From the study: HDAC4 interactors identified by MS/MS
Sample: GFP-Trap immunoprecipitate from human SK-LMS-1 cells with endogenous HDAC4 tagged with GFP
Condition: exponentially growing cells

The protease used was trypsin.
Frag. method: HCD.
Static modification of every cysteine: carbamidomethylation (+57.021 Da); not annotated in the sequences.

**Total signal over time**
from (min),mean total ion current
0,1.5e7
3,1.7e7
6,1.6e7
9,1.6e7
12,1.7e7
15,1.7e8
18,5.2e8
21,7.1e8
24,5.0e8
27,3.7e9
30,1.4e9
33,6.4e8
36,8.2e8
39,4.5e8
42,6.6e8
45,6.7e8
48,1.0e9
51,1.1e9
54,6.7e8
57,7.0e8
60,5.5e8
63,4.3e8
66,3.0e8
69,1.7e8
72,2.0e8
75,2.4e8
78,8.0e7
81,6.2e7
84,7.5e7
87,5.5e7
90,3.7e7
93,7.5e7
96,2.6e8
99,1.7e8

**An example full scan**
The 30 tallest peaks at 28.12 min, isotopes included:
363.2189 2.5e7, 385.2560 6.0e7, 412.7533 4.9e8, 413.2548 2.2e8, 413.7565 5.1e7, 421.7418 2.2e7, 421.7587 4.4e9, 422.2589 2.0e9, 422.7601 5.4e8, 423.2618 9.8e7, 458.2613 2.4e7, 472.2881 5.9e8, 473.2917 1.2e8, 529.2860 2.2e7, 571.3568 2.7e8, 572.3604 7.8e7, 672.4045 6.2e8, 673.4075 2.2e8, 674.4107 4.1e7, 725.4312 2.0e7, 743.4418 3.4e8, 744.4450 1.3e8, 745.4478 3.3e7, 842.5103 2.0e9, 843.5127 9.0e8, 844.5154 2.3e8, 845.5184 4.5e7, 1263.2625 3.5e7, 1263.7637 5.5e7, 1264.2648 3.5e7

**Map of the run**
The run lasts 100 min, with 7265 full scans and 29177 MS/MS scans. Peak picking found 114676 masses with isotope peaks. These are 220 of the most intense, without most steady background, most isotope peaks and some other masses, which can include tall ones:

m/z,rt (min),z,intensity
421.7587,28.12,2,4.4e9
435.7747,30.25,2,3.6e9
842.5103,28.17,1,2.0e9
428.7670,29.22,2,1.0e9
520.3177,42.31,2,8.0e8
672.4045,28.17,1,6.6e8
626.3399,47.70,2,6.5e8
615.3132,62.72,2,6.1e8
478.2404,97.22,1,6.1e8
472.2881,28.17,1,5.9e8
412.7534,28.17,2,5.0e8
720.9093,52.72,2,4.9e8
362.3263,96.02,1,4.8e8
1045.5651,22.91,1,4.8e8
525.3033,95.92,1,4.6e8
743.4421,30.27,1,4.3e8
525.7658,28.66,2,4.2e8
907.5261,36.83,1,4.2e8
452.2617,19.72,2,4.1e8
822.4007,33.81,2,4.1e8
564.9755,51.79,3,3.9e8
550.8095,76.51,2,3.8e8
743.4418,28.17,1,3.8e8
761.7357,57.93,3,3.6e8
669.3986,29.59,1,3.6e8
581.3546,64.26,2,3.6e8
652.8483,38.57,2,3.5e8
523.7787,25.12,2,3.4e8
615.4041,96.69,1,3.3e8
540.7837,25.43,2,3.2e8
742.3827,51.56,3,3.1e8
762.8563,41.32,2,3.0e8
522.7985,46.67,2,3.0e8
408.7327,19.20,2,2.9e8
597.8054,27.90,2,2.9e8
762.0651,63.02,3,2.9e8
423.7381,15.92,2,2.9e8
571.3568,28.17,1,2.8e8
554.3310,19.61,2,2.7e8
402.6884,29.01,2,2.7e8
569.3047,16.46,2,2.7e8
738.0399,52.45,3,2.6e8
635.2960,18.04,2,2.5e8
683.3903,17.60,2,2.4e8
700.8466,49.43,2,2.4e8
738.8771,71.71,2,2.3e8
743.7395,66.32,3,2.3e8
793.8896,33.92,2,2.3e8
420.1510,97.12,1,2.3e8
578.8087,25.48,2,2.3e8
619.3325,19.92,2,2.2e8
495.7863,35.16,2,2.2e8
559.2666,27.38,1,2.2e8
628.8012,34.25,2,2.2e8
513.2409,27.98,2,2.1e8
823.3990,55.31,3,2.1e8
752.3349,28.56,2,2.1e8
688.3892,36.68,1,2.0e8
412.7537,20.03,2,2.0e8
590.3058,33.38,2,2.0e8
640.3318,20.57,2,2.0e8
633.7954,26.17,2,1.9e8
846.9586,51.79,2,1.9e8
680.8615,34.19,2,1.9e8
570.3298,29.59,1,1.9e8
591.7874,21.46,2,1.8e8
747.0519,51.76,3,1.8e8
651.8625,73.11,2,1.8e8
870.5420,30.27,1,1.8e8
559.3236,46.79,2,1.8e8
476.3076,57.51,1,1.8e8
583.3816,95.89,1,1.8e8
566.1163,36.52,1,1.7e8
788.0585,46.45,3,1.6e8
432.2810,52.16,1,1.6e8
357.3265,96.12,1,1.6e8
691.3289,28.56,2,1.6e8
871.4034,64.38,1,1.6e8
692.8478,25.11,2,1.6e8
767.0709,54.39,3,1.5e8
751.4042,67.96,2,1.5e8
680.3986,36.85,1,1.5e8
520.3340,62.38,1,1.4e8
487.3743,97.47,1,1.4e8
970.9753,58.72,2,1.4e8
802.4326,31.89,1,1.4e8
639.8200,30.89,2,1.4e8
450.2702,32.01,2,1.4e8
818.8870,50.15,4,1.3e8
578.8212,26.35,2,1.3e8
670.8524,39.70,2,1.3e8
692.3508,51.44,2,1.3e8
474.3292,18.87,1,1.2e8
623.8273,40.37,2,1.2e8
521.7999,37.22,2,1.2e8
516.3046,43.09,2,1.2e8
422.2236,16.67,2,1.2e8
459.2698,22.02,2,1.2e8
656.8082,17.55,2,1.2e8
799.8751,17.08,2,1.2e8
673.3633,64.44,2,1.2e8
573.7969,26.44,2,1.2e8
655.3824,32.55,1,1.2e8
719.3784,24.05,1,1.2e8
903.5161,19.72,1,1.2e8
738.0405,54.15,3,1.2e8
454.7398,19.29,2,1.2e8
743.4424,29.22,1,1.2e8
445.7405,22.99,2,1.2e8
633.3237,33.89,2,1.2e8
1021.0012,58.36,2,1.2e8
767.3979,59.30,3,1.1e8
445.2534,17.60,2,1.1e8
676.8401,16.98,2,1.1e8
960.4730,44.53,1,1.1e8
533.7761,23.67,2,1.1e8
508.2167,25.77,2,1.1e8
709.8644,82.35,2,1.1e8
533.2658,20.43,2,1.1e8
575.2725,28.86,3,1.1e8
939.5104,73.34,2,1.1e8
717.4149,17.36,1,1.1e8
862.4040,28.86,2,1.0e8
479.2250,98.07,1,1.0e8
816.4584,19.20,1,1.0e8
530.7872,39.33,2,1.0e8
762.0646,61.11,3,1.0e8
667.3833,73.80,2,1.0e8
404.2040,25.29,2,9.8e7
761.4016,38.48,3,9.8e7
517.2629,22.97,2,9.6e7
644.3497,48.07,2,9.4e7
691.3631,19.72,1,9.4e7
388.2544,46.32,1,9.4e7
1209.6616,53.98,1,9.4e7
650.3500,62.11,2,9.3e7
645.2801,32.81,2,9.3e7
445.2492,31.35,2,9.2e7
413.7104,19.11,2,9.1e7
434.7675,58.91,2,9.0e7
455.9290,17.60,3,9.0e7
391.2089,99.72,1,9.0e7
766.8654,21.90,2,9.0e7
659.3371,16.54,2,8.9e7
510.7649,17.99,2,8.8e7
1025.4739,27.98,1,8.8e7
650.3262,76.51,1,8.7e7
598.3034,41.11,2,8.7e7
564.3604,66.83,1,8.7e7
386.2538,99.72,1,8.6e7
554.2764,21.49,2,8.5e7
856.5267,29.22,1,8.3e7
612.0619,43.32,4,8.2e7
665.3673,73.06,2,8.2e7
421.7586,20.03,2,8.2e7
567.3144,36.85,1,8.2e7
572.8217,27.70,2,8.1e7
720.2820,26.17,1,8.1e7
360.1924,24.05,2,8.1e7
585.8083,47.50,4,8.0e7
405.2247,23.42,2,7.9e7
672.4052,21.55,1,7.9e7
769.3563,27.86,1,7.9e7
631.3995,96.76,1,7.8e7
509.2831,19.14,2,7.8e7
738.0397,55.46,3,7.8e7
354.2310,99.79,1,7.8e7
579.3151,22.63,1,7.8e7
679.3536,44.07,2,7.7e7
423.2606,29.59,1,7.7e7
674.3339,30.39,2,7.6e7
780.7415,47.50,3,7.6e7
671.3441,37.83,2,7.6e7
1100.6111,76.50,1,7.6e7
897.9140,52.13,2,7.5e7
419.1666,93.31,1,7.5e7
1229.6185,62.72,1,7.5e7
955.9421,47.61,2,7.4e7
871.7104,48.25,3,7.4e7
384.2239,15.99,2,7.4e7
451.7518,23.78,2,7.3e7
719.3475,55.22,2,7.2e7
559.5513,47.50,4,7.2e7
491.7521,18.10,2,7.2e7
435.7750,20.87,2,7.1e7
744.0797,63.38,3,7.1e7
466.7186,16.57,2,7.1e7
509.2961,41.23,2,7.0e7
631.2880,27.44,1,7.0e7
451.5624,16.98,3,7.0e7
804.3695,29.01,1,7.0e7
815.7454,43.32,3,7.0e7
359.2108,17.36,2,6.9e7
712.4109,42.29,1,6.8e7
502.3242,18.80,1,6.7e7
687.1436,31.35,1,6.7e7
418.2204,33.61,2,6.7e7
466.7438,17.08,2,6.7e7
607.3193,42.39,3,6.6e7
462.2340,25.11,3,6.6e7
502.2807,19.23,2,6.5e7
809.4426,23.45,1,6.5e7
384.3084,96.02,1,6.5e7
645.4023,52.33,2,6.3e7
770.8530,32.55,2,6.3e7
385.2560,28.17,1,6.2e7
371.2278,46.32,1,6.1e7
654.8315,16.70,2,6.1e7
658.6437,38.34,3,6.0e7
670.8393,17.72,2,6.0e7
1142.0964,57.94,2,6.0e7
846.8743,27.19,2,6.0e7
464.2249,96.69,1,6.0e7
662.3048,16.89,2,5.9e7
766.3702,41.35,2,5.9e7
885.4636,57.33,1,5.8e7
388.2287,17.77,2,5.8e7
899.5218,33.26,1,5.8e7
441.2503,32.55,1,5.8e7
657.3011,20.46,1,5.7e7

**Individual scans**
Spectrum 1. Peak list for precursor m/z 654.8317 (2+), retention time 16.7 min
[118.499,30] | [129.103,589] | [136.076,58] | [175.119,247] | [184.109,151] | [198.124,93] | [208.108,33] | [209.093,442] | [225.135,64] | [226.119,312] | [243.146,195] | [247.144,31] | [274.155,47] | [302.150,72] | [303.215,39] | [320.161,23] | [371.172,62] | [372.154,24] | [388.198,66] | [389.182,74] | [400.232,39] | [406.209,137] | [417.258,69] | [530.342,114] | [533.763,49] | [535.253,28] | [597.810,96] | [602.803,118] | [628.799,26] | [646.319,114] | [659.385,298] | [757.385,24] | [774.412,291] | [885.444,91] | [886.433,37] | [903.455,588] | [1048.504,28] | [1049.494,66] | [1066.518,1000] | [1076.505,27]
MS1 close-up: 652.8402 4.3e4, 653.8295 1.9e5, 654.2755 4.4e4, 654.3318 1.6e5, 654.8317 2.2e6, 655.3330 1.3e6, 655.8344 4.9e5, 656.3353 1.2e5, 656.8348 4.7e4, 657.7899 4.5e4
Peaks accounted for:
- y1 +R, 175.119
- y2 +K, 303.215
- y3 +N, 417.258
- y4 +I, 530.342
- y5 +E, 659.385
- y6 +D, 774.412
- y7 +E, 903.455
- y8 +Y, 1066.518
- y8^2, 533.763
- y9^2 +K, 597.810
- b2 +NK, 243.146
- b3 +Y, 406.209
- b4 +E, 535.253
- y3-NH3, 400.232
- y6-NH3, 757.385
- y7-H2O, 885.444
- y7-NH3, 886.433
- y8-H2O, 1048.504
- y8-NH3, 1049.494
- b2-H2O, 225.135
- b2-NH3, 226.119
- b3-H2O, 388.198
- b3-NH3, 389.182
- p-NH3^2, 646.319
- immonium Y, 136.076
Proposed peptides:
* NKYEDEINKR: 99%
From: Keratin, type II cytoskeletal 1 (KRT1, P04264) (or a close relative), a common contaminant

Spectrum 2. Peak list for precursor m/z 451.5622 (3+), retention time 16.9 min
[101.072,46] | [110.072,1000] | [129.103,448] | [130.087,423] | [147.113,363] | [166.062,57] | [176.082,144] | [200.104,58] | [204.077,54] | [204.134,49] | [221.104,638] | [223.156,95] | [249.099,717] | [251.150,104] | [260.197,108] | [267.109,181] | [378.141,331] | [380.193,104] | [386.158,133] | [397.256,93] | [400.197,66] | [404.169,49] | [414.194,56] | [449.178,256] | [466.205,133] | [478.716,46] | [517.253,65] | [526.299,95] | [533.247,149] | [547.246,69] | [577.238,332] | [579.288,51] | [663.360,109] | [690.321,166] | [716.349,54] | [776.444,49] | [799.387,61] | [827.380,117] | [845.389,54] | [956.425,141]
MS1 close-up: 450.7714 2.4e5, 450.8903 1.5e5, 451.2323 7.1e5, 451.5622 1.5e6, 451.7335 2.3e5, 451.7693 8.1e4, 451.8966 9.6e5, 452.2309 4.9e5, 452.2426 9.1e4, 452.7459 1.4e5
Peaks accounted for:
- y1 +K, 147.113
- y2 +I, 260.197
- y3 +H, 397.256
- y4 +E, 526.299
- y5 +H, 663.360
- y6 +L, 776.444
- b2 +(-17.03)-QH, 249.099
- b3 +E, 378.141
- b4 +A, 449.178
- b5 +Q, 577.238
- b6 +L, 690.321
- b7 +H, 827.380
- b7^2, 414.194
- b8 +E, 956.425
- b8^2, 478.716
- b9^2 +H, 547.246
- y1-H2O, 129.103
- y1-NH3, 130.087
- a2, 221.104
- a7, 799.387
- int AQ, 200.104
- int LH-CO, 223.156
- int LH, 251.150
- int HE, 267.109
- int LHE, 380.193
- int HEH-H2O, 386.158
- int HEH, 404.169
- int HEAQ, 466.205
- int LHEH, 517.253
- immonium Q, 101.072
- immonium H, 110.072
Proposed peptides:
* (-17.03)-QHEAQLHEHIK: 99%
From: Histone deacetylase 4 (HDAC4, P56524)

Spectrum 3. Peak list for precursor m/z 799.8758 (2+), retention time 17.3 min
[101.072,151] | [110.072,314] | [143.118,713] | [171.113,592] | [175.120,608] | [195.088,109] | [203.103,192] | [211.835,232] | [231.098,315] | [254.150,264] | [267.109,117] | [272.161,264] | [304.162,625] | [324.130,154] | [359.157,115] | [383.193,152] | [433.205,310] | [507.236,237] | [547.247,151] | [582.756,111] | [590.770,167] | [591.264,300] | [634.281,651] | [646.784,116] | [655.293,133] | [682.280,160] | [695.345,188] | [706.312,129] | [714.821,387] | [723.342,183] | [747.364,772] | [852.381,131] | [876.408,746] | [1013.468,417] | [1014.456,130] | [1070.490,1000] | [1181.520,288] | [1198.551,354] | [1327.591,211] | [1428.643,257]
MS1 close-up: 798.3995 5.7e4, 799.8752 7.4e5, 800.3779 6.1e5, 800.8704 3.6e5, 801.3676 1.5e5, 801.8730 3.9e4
Peaks accounted for:
- y1 +R, 175.120
- y2 +E, 304.162
- y3 +E, 433.205
- y4 +N, 547.247
- y5 +S, 634.281
- y6 +L, 747.364
- y7 +E, 876.408
- y8 +H, 1013.468
- y8^2, 507.236
- y9 +G, 1070.490
- y10 +Q, 1198.551
- y11 +E, 1327.591
- y12 +T, 1428.643
- y12^2, 714.821
- b2 +AV, 171.113
- b3 +T, 272.161
- b7, 723.342
- b8 +E, 852.381
- y10-NH3, 1181.520
- y10-H2O^2, 590.770
- y10-NH3^2, 591.264
- y11-H2O^2, 655.293
- b3-H2O, 254.150
- b4-H2O, 383.193
- b7-NH3, 706.312
- a2, 143.118
- a7, 695.345
- int GH, 195.088
- int TE-CO, 203.103
- int TE, 231.098
- int HE, 267.109
- int GHE, 324.130
- int TEQ, 359.157
- immonium Q, 101.072
- immonium H, 110.072
Proposed peptides:
* AVTEQGHELSNEER: 99%
From: 14-3-3 protein beta/alpha (YWHAB, P31946)

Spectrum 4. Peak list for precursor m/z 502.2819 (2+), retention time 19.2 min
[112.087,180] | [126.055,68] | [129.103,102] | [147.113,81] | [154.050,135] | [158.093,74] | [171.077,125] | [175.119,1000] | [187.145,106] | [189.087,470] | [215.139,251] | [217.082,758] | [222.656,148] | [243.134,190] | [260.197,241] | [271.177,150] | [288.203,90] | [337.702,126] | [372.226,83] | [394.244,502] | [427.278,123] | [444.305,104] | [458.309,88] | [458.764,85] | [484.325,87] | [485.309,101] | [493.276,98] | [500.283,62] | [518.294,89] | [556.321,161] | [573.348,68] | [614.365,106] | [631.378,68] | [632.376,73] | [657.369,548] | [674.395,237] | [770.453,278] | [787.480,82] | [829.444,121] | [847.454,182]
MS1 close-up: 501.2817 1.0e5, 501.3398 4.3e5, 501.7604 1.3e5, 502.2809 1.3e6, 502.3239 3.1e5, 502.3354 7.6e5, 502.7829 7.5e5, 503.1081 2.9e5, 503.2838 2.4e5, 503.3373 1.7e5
Peaks accounted for:
- y1 +R, 175.119
- y3 +LR, 444.305
- y4 +E, 573.348
- y5 +T, 674.395
- y5^2, 337.702
- y6 +I, 787.480
- y6^2, 394.244
- y7^2 +E, 458.764
- b2 +SE, 217.082
- b7, 829.444
- y1-NH3, 158.093
- y3-NH3, 427.278
- y4-NH3, 556.321
- y5-NH3, 657.369
- y6-NH3, 770.453
- a2, 189.087
- p-H2O^2, 493.276
- int IT-CO, 187.145
- int IT, 215.139
- int EI, 243.134
- int TELR, 500.283
- immonium R-NH3, 112.087
Proposed peptides:
* SEITELRR: 98%
From: Keratin, type I cytoskeletal 10 (KRT10, P13645) (or a close relative), a common contaminant

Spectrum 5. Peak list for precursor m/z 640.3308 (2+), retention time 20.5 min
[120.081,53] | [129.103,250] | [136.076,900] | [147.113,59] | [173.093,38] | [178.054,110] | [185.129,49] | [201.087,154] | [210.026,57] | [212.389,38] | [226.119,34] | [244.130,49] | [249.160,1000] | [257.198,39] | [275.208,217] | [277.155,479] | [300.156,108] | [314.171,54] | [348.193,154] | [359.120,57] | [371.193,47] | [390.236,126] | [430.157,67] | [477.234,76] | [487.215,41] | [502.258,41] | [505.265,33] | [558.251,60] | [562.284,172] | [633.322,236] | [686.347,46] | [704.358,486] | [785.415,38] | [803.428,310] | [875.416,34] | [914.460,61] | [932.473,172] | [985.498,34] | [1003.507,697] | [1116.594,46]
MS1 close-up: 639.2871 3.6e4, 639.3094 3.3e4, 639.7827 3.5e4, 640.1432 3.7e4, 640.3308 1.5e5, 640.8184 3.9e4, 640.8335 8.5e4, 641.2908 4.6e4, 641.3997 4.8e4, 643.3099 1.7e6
Peaks accounted for:
- y1 +K, 147.113
- y2 +K, 275.208
- y3 +D, 390.236
- y4 +D, 505.265
- y5 +G, 562.284
- y6 +A, 633.322
- y7 +A, 704.358
- y8 +V, 803.428
- y9 +E, 932.473
- y10 +A, 1003.507
- y10^2, 502.258
- y11 +L, 1116.594
- b2 +YL, 277.155
- b3 +A, 348.193
- b4 +E, 477.234
- y1-H2O, 129.103
- y2-H2O, 257.198
- y7-H2O, 686.347
- y8-H2O, 785.415
- y9-H2O, 914.460
- y10-H2O, 985.498
- a2, 249.160
- int AE-CO, 173.093
- int LA, 185.129
- int AE, 201.087
- int DK, 244.130
- int AEV, 300.156
- int LAE, 314.171
- int AGDD, 359.120
- int AEVA, 371.193
- immonium Y, 136.076
Proposed peptides:
* YLAEVAAGDDKK: 99%
From: 14-3-3 protein zeta/delta (YWHAZ, P63104)

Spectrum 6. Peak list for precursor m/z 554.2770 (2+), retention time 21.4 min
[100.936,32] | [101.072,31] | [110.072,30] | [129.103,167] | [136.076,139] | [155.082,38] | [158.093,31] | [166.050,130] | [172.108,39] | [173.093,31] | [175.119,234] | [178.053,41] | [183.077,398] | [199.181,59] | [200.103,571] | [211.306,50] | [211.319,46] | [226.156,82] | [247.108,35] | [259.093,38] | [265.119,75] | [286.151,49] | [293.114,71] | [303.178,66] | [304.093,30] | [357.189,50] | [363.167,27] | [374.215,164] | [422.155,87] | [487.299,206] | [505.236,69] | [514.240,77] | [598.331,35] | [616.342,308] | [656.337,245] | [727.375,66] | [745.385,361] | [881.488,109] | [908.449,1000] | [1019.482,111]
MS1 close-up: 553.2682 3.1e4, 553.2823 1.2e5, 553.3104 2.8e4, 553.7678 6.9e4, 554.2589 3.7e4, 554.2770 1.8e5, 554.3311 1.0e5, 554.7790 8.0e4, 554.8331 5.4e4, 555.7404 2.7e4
Peaks accounted for:
- y1 +R, 175.119
- y2 +Q, 303.178
- y3 +A, 374.215
- y4 +I, 487.299
- y5 +E, 616.342
- y6 +E, 745.385
- y7 +Y, 908.449
- b2 +AQ, 200.103
- b3 +Y, 363.167
- y1-NH3, 158.093
- y2-NH3, 286.151
- y3-NH3, 357.189
- y5-H2O, 598.331
- y6-H2O, 727.375
- y8-NH3, 1019.482
- b2-NH3, 183.077
- a2, 172.108
- int EE, 259.093
- int YE-CO, 265.119
- int YE, 293.114
- int YEE, 422.155
- immonium Q, 101.072
- immonium Y, 136.076
Proposed peptides:
* AQYEEIAQR: 99%
From: Keratin, type II cytoskeletal 2 epidermal (KRT2, P35908) (or a close relative), a common contaminant

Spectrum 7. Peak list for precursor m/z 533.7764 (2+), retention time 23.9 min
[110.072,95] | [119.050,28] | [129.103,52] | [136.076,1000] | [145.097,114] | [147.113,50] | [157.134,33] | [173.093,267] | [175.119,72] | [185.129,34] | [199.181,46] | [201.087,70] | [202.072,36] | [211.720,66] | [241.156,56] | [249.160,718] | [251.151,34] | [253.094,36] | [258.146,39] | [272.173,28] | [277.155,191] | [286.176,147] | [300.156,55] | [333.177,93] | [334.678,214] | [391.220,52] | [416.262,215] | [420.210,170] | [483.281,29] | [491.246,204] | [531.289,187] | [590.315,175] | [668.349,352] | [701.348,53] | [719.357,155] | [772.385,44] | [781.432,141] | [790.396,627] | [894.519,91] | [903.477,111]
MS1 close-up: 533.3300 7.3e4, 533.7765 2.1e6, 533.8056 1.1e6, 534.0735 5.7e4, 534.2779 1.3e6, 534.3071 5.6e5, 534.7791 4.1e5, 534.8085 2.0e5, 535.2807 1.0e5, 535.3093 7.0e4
Peaks accounted for:
- y1 +K, 147.113
- y3 +GE, 333.177
- y4 +S, 420.210
- y5 +A, 491.246
- y6 +V, 590.315
- y7 +E, 719.357
- y8 +A, 790.396
- y9 +L, 903.477
- b2 +YL, 277.155
- y1-H2O, 129.103
- y2-H2O, 258.146
- y7-H2O, 701.348
- y8-H2O, 772.385
- a2, 249.160
- int LA-CO, 157.134
- int AE-CO, 173.093
- int LA, 185.129
- int AE, 201.087
- int AEV, 300.156
- immonium Y, 136.076
Proposed peptides:
* YLAEVASGEK: 99%
From: 14-3-3 protein eta (YWHAH, Q04917)

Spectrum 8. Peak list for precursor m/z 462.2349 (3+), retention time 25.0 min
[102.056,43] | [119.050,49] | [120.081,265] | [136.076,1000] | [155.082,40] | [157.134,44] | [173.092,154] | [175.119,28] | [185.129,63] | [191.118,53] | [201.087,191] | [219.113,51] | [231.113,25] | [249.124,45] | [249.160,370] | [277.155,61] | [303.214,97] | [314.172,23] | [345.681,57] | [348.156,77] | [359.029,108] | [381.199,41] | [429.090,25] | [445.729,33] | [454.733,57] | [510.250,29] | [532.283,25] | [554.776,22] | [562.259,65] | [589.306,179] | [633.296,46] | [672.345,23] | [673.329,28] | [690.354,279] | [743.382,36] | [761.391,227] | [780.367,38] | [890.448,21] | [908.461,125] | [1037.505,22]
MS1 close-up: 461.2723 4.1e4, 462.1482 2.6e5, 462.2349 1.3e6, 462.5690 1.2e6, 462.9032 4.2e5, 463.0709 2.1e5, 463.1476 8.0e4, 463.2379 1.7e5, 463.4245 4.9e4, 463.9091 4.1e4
Peaks accounted for:
- y2 +RK, 303.214
- y4 +ND, 532.283
- y5 +G, 589.306
- y6 +T, 690.354
- y6^2, 345.681
- y7 +A, 761.391
- y7^2, 381.199
- y8 +F, 908.461
- y8^2, 454.733
- y9 +E, 1037.505
- y10^2 +A, 554.776
- b2 +YL, 277.155
- y6-H2O, 672.345
- y6-NH3, 673.329
- y7-H2O, 743.382
- y8-H2O, 890.448
- y8-H2O^2, 445.729
- y9-H2O^2, 510.250
- a2, 249.160
- int AT-H2O, 155.082
- int LA-CO, 157.134
- int AT, 173.092
- int LA, 185.129
- int FA-CO, 191.118
- int AE, 201.087
- int FA, 219.113
- int LAE, 314.172
- int AEF, 348.156
- immonium E, 102.056
- immonium F, 120.081
- immonium Y, 136.076
Proposed peptides:
* YLAEFATGNDRK: 99%
From: 14-3-3 protein epsilon (YWHAE, P62258)

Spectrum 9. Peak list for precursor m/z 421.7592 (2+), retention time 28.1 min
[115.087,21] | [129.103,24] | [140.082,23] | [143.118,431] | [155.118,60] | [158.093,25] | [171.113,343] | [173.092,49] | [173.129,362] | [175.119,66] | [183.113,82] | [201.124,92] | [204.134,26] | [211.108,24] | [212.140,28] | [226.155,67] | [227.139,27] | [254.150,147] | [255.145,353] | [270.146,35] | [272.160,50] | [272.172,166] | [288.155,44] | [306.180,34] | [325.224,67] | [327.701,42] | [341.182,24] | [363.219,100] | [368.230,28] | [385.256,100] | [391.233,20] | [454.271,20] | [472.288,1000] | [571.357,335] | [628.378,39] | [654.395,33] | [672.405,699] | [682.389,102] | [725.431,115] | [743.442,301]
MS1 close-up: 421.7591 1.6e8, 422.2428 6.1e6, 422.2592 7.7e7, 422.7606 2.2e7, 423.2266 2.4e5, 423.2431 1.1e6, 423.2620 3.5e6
Peaks accounted for:
- y1 +R, 175.119
- y2 +P, 272.172
- y3 +L, 385.256
- y4 +S, 472.288
- y5 +V, 571.357
- y6 +T, 672.405
- y7 +A, 743.442
- b2 +VA, 171.113
- b3 +T, 272.160
- y1-NH3, 158.093
- y2-NH3, 255.145
- y3-NH3, 368.230
- y6-H2O, 654.395
- y6-H2O^2, 327.701
- y7-H2O, 725.431
- y7-H2O^2, 363.219
- b3-H2O, 254.150
- a2, 143.118
- int AT, 173.092
- int TV-CO, 173.129
- int TV-H2O, 183.113
- int TV, 201.124
- int TVS-H2O, 270.146
- int TVS, 288.155
Proposed peptides:
* VATVSLPR: 99%
From: Trypsin (P00761, Sus scrofa), a common contaminant

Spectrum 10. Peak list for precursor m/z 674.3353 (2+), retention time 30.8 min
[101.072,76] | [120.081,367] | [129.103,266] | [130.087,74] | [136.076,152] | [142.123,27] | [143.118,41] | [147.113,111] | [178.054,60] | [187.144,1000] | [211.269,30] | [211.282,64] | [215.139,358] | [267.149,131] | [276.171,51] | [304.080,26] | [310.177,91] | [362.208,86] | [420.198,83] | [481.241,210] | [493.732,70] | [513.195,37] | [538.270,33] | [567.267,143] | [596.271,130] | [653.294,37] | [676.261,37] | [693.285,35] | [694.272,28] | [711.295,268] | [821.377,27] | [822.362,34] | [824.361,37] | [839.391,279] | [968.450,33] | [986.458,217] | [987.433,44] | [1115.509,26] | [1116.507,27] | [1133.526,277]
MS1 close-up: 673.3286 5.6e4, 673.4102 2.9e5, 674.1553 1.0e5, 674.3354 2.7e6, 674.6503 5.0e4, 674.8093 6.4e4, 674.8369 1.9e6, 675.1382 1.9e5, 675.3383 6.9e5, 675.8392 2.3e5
Peaks accounted for:
- y1 +K, 147.113
- y2 +Y, 310.177
- y4 +GN, 481.241
- y5 +D, 596.271
- y6 +D, 711.295
- y7 +K, 839.391
- y7^2, 420.198
- y8 +F, 986.458
- y8^2, 493.732
- y9 +F, 1133.526
- y9^2, 567.267
- b2 +TI, 215.139
- b3 +F, 362.208
- y1-H2O, 129.103
- y1-NH3, 130.087
- y6-H2O, 693.285
- y6-NH3, 694.272
- y7-H2O, 821.377
- y7-NH3, 822.362
- y8-H2O, 968.450
- y9-H2O, 1115.509
- y9-NH3, 1116.507
- a2, 187.144
- int FK, 276.171
- int FFKD, 538.270
- immonium F, 120.081
- immonium Y, 136.076
Proposed peptides:
* TIFFKDDGNYK: 99%
From: Green fluorescent protein (GFP, P42212, Aequorea victoria)

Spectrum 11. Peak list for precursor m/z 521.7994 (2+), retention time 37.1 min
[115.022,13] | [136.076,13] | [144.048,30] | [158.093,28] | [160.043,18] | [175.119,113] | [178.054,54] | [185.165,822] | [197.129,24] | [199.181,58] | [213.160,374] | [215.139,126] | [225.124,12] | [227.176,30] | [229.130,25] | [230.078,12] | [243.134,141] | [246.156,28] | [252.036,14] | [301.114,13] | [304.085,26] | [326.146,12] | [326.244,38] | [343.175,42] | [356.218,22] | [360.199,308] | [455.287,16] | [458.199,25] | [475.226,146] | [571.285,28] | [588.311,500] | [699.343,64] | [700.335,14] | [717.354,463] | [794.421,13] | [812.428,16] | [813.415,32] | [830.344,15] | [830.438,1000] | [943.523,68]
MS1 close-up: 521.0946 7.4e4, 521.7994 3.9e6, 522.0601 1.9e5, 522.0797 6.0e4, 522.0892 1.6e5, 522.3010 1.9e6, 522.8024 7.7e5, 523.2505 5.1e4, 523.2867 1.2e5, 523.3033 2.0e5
Peaks accounted for:
- y1 +R, 175.119
- y2 +A, 246.156
- y3 +N, 360.199
- y4 +D, 475.226
- y5 +I, 588.311
- y6 +E, 717.354
- y7 +L, 830.438
- y8 +I, 943.523
- b2 +VI, 213.160
- b3 +L, 326.244
- b4 +E, 455.287
- y1-NH3, 158.093
- y2-NH3, 229.130
- y3-NH3, 343.175
- y4-NH3, 458.199
- y5-NH3, 571.285
- y6-H2O, 699.343
- y7-H2O, 812.428
- y7-NH3, 813.415
- a2, 185.165
- int IL-CO, 199.181
- int LE-CO, 215.139
- int LE-H2O, 225.124
- int IL, 227.176
- int DN, 230.078
- int LE, 243.134
- int DNA, 301.114
- int ILE, 356.218
Proposed peptides:
* VILEIDNAR: 99%
From: Keratin, type I cytoskeletal 13 (KRT13, P13646) (or a close relative), a common contaminant

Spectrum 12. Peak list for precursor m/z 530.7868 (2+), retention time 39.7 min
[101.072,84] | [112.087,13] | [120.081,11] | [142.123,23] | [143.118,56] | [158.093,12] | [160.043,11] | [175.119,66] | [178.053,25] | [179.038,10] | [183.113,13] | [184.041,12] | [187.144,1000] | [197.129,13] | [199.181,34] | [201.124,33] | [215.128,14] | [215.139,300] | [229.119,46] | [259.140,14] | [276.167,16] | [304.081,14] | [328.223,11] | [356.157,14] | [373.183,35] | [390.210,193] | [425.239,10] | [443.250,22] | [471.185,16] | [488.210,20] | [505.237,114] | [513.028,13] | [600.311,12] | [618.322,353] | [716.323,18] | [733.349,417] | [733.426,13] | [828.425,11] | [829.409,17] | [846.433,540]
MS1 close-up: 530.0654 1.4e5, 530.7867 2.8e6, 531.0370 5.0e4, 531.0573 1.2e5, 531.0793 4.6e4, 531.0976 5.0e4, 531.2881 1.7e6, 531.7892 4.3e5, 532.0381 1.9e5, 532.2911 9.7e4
Peaks accounted for:
- y1 +R, 175.119
- y2 +T, 276.167
- y3 +N, 390.210
- y4 +D, 505.237
- y5 +I, 618.322
- y6 +D, 733.349
- y7 +L, 846.433
- b2 +TL, 215.139
- b3 +L, 328.223
- b4 +D, 443.250
- y1-NH3, 158.093
- y2-NH3, 259.140
- y3-NH3, 373.183
- y4-NH3, 488.210
- y5-H2O, 600.311
- y6-NH3, 716.323
- y7-H2O, 828.425
- y7-NH3, 829.409
- b2-H2O, 197.129
- b4-H2O, 425.239
- a2, 187.144
- int LD-CO, 201.124
- int LD, 229.119
- immonium R-NH3, 112.087
Proposed peptides:
* TLLDIDNTR: 99%
From: Keratin, type I cytoskeletal 9 (KRT9, P35527) (or a close relative), a common contaminant

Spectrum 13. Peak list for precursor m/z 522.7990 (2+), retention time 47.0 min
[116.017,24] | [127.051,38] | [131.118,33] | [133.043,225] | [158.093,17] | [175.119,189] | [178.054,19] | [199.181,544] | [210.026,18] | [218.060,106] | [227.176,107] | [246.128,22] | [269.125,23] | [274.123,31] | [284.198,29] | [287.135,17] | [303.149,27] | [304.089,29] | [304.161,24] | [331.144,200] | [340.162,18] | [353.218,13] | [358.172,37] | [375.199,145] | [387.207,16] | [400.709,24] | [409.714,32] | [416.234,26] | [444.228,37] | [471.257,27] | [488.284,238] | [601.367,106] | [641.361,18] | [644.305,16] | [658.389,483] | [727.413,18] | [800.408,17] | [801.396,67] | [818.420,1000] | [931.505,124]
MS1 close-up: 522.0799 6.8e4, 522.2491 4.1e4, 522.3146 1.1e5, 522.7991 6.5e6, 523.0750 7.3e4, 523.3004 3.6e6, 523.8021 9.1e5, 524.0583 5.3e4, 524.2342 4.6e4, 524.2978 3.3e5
Peaks accounted for:
- y1 +R, 175.119
- y2 +E, 304.161
- y3 +A, 375.199
- y4 +L, 488.284
- y5 +L, 601.367
- y6 +G, 658.389
- y7 +C, 818.420
- y7^2, 409.714
- y8 +L, 931.505
- b2 +LL, 227.176
- b3 +C, 387.207
- b4 +G, 444.228
- y1-NH3, 158.093
- y2-NH3, 287.135
- y3-NH3, 358.172
- y4-NH3, 471.257
- y6-NH3, 641.361
- y7-H2O, 800.408
- y7-NH3, 801.396
- y7-H2O^2, 400.709
- a2, 199.181
- a4, 416.234
- int CG, 218.060
- int LC-CO, 246.128
- int LC, 274.123
- int GLL, 284.198
- int LCG, 331.144
- immonium C(cam), 133.043
Proposed peptides:
* LLCGLLAER: 99%
From: Macrophage migration inhibitory factor (MIF, P14174)

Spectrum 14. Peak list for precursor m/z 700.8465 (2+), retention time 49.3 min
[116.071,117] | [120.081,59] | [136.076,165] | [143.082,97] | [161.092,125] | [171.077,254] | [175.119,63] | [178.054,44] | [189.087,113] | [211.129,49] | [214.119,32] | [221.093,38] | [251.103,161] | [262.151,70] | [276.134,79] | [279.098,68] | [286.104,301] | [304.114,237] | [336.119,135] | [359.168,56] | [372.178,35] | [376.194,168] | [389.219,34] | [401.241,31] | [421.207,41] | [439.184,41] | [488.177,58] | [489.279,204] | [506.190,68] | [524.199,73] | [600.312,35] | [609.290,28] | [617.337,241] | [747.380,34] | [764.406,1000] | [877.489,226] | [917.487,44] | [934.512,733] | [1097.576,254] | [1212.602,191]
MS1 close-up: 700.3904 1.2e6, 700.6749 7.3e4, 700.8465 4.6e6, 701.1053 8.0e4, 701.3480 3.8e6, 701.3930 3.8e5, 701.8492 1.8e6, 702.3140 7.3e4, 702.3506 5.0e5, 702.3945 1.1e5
Peaks accounted for:
- y1 +R, 175.119
- y2 +S, 262.151
- y3 +N, 376.194
- y4 +I, 489.279
- y5 +Q, 617.337
- y6 +F, 764.406
- y7 +I, 877.489
- y8 +G, 934.512
- y9 +Y, 1097.576
- y10 +D, 1212.602
- b2 +ST, 189.087
- b3 +D, 304.114
- b5 +YG, 524.199
- y3-NH3, 359.168
- y5-NH3, 600.312
- y6-NH3, 747.380
- y8-NH3, 917.487
- b2-H2O, 171.077
- b3-H2O, 286.104
- b5-H2O, 506.190
- a2, 161.092
- int YG, 221.093
- int DY-CO, 251.103
- int FQ, 276.134
- int DY, 279.098
- int DYG, 336.119
- int IFQ, 389.219
- immonium F, 120.081
- immonium Y, 136.076
Proposed peptides:
* STDYGIFQINSR: 99%
From: Lysozyme C (LYZ, P61626)

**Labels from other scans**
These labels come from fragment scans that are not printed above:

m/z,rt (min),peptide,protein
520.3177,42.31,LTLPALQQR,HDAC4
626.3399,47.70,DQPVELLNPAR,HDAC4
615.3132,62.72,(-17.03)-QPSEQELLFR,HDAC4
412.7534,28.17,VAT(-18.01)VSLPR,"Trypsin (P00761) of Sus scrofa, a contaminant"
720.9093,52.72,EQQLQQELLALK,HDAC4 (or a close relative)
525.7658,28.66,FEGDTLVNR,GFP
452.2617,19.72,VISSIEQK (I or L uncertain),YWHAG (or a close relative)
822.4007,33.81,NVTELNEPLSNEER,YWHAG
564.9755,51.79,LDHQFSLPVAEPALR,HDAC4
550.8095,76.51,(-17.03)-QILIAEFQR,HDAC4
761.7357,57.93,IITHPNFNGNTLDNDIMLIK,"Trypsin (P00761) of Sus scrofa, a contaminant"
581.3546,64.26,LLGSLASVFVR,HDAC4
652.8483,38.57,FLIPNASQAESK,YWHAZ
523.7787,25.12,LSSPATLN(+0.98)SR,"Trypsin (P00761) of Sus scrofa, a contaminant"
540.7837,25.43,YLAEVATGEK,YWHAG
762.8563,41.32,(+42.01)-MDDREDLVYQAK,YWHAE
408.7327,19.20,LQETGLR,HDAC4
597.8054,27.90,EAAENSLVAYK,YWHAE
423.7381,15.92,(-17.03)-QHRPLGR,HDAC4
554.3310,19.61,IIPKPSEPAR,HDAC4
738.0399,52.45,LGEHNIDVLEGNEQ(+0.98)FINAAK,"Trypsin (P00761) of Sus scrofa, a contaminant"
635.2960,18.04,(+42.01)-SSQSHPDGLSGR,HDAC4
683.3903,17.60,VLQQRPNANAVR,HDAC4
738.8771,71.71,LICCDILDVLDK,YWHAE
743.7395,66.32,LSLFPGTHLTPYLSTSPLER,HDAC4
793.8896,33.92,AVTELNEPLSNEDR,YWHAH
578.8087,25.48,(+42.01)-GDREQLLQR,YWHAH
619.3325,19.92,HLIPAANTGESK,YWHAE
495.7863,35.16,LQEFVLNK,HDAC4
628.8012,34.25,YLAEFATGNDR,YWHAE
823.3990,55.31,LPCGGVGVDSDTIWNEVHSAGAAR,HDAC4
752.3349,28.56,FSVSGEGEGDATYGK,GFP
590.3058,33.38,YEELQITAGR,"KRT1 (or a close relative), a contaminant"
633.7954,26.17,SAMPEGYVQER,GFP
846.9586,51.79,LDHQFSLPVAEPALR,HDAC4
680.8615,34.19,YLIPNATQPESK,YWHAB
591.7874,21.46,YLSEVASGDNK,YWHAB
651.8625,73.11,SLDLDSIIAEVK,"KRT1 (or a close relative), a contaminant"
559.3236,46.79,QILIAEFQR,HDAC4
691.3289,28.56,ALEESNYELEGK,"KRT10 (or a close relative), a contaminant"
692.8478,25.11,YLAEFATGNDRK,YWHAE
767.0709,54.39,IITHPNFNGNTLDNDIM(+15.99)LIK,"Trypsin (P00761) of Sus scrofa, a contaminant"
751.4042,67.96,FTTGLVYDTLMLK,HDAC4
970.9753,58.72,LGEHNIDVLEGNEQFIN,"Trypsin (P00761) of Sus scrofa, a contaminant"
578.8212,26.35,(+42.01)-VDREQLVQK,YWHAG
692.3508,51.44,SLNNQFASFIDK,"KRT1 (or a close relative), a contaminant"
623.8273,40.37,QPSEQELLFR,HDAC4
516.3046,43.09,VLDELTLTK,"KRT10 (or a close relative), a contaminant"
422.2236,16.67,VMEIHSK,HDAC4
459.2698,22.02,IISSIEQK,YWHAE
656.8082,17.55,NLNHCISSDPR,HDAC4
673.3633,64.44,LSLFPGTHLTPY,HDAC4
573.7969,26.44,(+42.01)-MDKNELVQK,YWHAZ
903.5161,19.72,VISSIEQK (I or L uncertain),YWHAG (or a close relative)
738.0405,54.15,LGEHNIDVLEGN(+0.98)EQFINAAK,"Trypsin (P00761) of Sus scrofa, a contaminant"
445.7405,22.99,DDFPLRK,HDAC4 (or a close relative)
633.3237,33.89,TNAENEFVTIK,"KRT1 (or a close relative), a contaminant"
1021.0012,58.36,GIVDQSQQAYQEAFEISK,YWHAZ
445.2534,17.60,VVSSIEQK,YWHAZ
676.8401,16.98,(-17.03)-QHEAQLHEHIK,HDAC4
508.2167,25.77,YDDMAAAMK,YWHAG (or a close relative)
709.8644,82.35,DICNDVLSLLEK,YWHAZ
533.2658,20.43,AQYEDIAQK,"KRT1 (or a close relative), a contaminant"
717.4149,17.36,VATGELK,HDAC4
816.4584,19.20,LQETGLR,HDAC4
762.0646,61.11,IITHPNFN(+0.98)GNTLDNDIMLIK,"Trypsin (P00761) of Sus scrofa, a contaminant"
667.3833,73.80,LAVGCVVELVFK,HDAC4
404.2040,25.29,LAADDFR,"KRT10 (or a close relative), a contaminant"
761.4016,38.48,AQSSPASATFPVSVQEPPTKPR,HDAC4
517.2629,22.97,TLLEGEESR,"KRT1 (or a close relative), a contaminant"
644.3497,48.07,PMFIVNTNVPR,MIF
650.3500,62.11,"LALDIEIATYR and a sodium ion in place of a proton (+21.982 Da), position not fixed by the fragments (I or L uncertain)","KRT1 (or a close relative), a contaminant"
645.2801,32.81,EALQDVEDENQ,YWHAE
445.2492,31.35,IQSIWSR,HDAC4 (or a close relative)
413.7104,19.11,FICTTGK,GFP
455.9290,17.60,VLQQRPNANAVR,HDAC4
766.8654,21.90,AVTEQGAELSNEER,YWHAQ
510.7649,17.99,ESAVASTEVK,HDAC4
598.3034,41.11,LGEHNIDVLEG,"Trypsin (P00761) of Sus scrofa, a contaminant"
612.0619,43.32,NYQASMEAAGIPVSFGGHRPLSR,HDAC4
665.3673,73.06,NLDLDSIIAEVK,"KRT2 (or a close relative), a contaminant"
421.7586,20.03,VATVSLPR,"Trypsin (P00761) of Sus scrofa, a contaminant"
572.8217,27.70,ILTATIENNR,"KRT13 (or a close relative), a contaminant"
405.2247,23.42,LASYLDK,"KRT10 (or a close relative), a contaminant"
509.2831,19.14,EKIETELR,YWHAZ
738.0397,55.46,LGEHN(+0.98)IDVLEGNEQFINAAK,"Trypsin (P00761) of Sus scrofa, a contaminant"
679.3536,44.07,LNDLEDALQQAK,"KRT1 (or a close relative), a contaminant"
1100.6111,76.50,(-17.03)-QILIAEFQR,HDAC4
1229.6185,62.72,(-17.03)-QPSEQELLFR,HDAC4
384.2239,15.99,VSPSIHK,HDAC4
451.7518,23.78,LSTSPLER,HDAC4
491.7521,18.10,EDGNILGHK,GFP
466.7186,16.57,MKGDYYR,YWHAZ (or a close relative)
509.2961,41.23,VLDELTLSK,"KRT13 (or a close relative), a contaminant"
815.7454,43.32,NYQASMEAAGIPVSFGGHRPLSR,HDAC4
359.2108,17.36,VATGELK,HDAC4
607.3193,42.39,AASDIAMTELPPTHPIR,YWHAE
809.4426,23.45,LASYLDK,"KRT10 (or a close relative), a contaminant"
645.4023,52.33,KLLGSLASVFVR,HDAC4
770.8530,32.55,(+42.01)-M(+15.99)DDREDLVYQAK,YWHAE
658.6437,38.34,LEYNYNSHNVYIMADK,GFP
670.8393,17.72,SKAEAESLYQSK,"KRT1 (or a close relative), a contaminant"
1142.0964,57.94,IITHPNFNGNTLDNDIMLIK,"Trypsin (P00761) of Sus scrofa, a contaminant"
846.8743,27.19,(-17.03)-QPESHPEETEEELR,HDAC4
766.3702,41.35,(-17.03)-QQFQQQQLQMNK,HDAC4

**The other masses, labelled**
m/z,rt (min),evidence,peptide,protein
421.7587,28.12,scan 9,VATVSLPR,"Trypsin (P00761) of Sus scrofa, a contaminant"
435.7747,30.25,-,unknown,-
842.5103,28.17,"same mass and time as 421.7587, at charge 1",VATVSLPR,"Trypsin (P00761) of Sus scrofa, a contaminant"
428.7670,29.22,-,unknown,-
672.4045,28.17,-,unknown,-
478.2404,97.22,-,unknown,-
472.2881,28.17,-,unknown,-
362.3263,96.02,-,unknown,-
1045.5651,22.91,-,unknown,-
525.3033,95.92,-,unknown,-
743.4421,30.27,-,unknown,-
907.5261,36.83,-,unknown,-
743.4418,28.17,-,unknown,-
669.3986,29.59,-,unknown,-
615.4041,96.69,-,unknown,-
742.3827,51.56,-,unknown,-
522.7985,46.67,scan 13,LLCGLLAER,MIF
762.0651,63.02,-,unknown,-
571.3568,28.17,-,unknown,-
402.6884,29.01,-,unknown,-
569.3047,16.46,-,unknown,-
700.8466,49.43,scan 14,STDYGIFQINSR,LYZ
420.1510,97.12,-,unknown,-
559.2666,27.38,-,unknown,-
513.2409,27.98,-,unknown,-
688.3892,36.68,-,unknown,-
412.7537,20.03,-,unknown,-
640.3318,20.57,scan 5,YLAEVAAGDDKK,YWHAZ
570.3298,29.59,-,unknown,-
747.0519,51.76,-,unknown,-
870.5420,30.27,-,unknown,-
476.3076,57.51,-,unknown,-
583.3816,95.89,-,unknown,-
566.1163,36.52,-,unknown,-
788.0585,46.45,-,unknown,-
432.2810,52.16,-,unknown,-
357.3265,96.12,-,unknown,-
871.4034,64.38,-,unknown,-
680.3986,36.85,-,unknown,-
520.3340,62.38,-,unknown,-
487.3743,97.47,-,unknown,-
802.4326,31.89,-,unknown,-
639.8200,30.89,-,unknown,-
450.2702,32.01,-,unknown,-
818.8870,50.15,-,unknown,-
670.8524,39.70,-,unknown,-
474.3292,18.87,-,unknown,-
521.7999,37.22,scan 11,VILEIDNAR,"KRT13 (or a close relative), a contaminant"
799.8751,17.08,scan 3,AVTEQGHELSNEER,YWHAB
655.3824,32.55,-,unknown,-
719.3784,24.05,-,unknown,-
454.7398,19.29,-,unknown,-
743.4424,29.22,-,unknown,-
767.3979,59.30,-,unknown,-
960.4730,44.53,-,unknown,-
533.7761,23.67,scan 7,YLAEVASGEK,YWHAH
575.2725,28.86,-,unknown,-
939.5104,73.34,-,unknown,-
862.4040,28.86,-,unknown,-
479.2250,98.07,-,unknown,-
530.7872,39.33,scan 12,TLLDIDNTR,"KRT9 (or a close relative), a contaminant"
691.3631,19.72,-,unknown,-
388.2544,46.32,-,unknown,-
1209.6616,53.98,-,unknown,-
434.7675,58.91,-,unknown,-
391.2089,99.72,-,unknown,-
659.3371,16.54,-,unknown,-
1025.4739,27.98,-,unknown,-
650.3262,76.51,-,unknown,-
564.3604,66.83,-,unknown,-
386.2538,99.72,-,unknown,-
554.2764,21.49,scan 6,AQYEEIAQR,"KRT2 (or a close relative), a contaminant"
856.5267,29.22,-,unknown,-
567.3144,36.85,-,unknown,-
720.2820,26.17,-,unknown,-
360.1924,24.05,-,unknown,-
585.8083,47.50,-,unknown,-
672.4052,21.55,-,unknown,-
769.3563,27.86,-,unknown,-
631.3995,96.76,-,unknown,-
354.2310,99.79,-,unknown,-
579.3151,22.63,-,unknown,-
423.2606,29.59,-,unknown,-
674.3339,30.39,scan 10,TIFFKDDGNYK,GFP
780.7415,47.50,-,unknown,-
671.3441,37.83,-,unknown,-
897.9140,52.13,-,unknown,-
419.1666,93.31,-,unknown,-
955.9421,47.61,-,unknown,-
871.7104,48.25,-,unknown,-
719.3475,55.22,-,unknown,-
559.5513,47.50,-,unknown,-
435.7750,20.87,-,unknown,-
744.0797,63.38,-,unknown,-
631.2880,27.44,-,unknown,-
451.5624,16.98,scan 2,(-17.03)-QHEAQLHEHIK,HDAC4
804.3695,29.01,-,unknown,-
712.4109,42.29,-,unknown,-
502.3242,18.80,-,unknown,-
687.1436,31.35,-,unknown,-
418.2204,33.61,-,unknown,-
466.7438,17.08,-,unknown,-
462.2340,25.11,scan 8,YLAEFATGNDRK,YWHAE
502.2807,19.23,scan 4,SEITELRR,"KRT10 (or a close relative), a contaminant"
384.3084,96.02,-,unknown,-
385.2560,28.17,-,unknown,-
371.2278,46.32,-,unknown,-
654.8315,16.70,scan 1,NKYEDEINKR,"KRT1 (or a close relative), a contaminant"
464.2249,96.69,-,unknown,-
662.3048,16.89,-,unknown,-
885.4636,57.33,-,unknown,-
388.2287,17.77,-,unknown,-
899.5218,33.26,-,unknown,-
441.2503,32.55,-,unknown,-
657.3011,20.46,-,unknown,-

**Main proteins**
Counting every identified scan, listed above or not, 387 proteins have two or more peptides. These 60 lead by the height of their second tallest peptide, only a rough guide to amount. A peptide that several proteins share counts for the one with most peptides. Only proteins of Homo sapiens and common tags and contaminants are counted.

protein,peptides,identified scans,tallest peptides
"Trypsin (P00761, Sus scrofa), a common contaminant",52,295,4.4e9 2.0e9 1.8e9
"Histone deacetylase 4 (HDAC4, P56524)",204,632,8.0e8 6.5e8 6.1e8
"14-3-3 protein gamma (YWHAG, P61981)",34,98,4.1e8 4.1e8 3.2e8
"14-3-3 protein epsilon (YWHAE, P62258)",50,268,1.0e9 3.1e8 3.0e8
"14-3-3 protein eta (YWHAH, Q04917)",17,64,2.3e8 2.3e8 1.4e8
"Green fluorescent protein (GFP, P42212, Aequorea victoria)",38,136,4.2e8 2.1e8 1.9e8
"14-3-3 protein zeta/delta (YWHAZ, P63104)",38,120,3.5e8 2.0e8 1.8e8
"Keratin, type II cytoskeletal 1 (KRT1, P04264), a common contaminant",58,180,2.0e8 1.8e8 1.3e8
"14-3-3 protein beta/alpha (YWHAB, P31946)",19,54,1.9e8 1.8e8 1.2e8
"Keratin, type I cytoskeletal 10 (KRT10, P13645), a common contaminant",47,117,1.6e8 1.2e8 9.8e7
"Macrophage migration inhibitory factor (MIF, P14174)",8,32,3.0e8 9.4e7 3.9e6
"Keratin, type II cytoskeletal 2 epidermal (KRT2, P35908), a common contaminant",46,77,8.5e7 8.2e7 4.9e7
"Keratin, type I cytoskeletal 13 (KRT13, P13646), a common contaminant",26,61,1.2e8 8.1e7 7.0e7
"Keratin, type I cytoskeletal 9 (KRT9, P35527), a common contaminant",44,98,1.0e8 5.0e7 4.9e7
"14-3-3 protein theta (YWHAQ, P27348)",20,51,9.0e7 4.8e7 4.2e7
"Keratin, type II cytoskeletal 4 (KRT4, P19013), a common contaminant",47,91,5.3e7 4.0e7 3.3e7
"Lysozyme C (LYZ, P61626)",21,54,2.4e8 3.5e7 2.8e7
"Actin, cytoplasmic 2 (ACTG1, P63261)",29,52,5.1e7 3.3e7 3.3e7
"Elongation factor 1-alpha 1 (EEF1A1, P68104) (or a close relative)",18,28,4.9e7 3.1e7 1.2e7
"Peroxiredoxin-1 (PRDX1, Q06830)",15,26,3.3e7 2.9e7 2.5e7
"Keratin, type I cytoskeletal 14 (KRT14, P02533), a common contaminant",27,36,1.2e8 2.7e7 2.6e7
"Heat shock cognate 71 kDa protein (HSPA8, P11142)",38,62,3.5e7 2.4e7 1.5e7
"Annexin A2 (ANXA2, P07355)",35,69,4.4e7 2.3e7 2.2e7
"Keratin, type II cytoskeletal 5 (KRT5, P13647), a common contaminant",27,41,2.2e7 2.0e7 1.5e7
"Cofilin-1 (CFL1, P23528)",12,16,1.6e7 1.5e7 4.2e6
"Ubiquitin-ribosomal protein eL40 fusion protein (UBA52, P62987) (or a close relative)",6,9,1.6e7 1.5e7 1.1e7
"Alpha-S1-casein (CSN1S1, P02662, Bos taurus), a common contaminant",8,24,3.1e7 1.4e7 1.3e7
"Protein S100-A8 (S100A8, P05109)",8,14,4.3e7 1.4e7 1.2e7
"Glyceraldehyde-3-phosphate dehydrogenase (GAPDH, P04406)",15,21,1.6e7 1.3e7 3.0e6
"Alpha-S2-casein (CSN1S2, P02663, Bos taurus), a common contaminant",4,7,1.9e7 1.3e7 4.5e6
"Peptidyl-prolyl cis-trans isomerase A (PPIA, P62937)",11,20,1.6e7 1.2e7 9.3e6
"Plasminogen activator inhibitor 2 (SERPINB2, P05120)",19,38,1.7e7 1.1e7 1.1e7
"Tubulin alpha-1B chain (TUBA1B, P68363) (or a close relative)",20,26,1.4e7 1.1e7 1.0e7
"Beta-lactoglobulin (LGB, P02754, Bos taurus), a common contaminant",12,19,2.0e7 1.1e7 1.1e7
"Vimentin (VIM, P08670)",33,50,2.9e7 1.0e7 1.0e7
"Protein S100-A9 (S100A9, P06702)",8,16,1.1e7 9.3e6 6.6e6
"Endoplasmic reticulum chaperone BiP (HSPA5, P11021)",30,47,1.4e7 8.9e6 8.7e6
"Nucleoside diphosphate kinase A (NME1, P15531)",8,13,9.3e6 8.4e6 4.5e6
"Histone deacetylase 2 (HDAC2, Q92769)",12,21,1.7e7 8.3e6 6.8e6
"Tubulin beta chain (TUBB, P07437)",20,27,1.1e7 8.2e6 6.2e6
"Keratin, type II cytoskeletal 6A (KRT6A, P02538), a common contaminant",22,29,1.4e7 7.3e6 7.1e6
"Stress-70 protein, mitochondrial (HSPA9, P38646)",25,31,7.4e6 7.0e6 6.7e6
"Albumin (ALB, P02768)",22,25,7.2e6 7.0e6 3.7e6
Immunoglobulin gamma-1 heavy chain (P0DOX5) (or a close relative),8,12,7.6e6 6.8e6 1.9e6
"Thioredoxin (TXN, P10599)",4,5,8.3e6 5.7e6 8.8e5
"Albumin (ALB, P02769, Bos taurus), a common contaminant",23,31,7.4e6 5.5e6 3.1e6
"Prolactin-inducible protein (PIP, P12273)",6,6,1.1e7 5.0e6 3.6e6
"T-complex protein 1 subunit alpha (TCP1, P17987)",14,19,7.4e6 4.8e6 3.5e6
"Immunoglobulin G-binding protein A (spa, P38507, Staphylococcus aureus), a common contaminant",15,17,1.7e7 4.5e6 3.1e6
"Destrin (DSTN, P60981)",4,4,4.7e6 4.5e6 7.1e5
"Annexin A1 (ANXA1, P04083)",17,18,4.0e6 3.8e6 3.2e6
"T-complex protein 1 subunit zeta (CCT6A, P40227)",17,18,5.1e6 3.7e6 3.6e6
"T-complex protein 1 subunit theta (CCT8, P50990)",20,21,5.1e6 3.6e6 3.3e6
"Heterogeneous nuclear ribonucleoprotein H (HNRNPH1, P31943)",9,13,4.7e6 3.6e6 1.1e6
"Endoplasmic reticulum resident protein 44 (ERP44, Q9BS26)",9,10,6.5e6 3.6e6 2.1e6
"Poly(rC)-binding protein 1 (PCBP1, Q15365)",5,8,3.8e6 3.5e6 2.3e6
"Poly(rC)-binding protein 2 (PCBP2, Q15366)",3,3,3.7e6 3.4e6 1.2e6
"T-complex protein 1 subunit epsilon (CCT5, P48643)",22,29,3.7e6 3.2e6 2.9e6
"Galectin-1 (LGALS1, P09382)",7,8,3.6e6 3.2e6 2.0e6
"T-complex protein 1 subunit gamma (CCT3, P49368)",16,16,5.0e6 3.1e6 2.3e6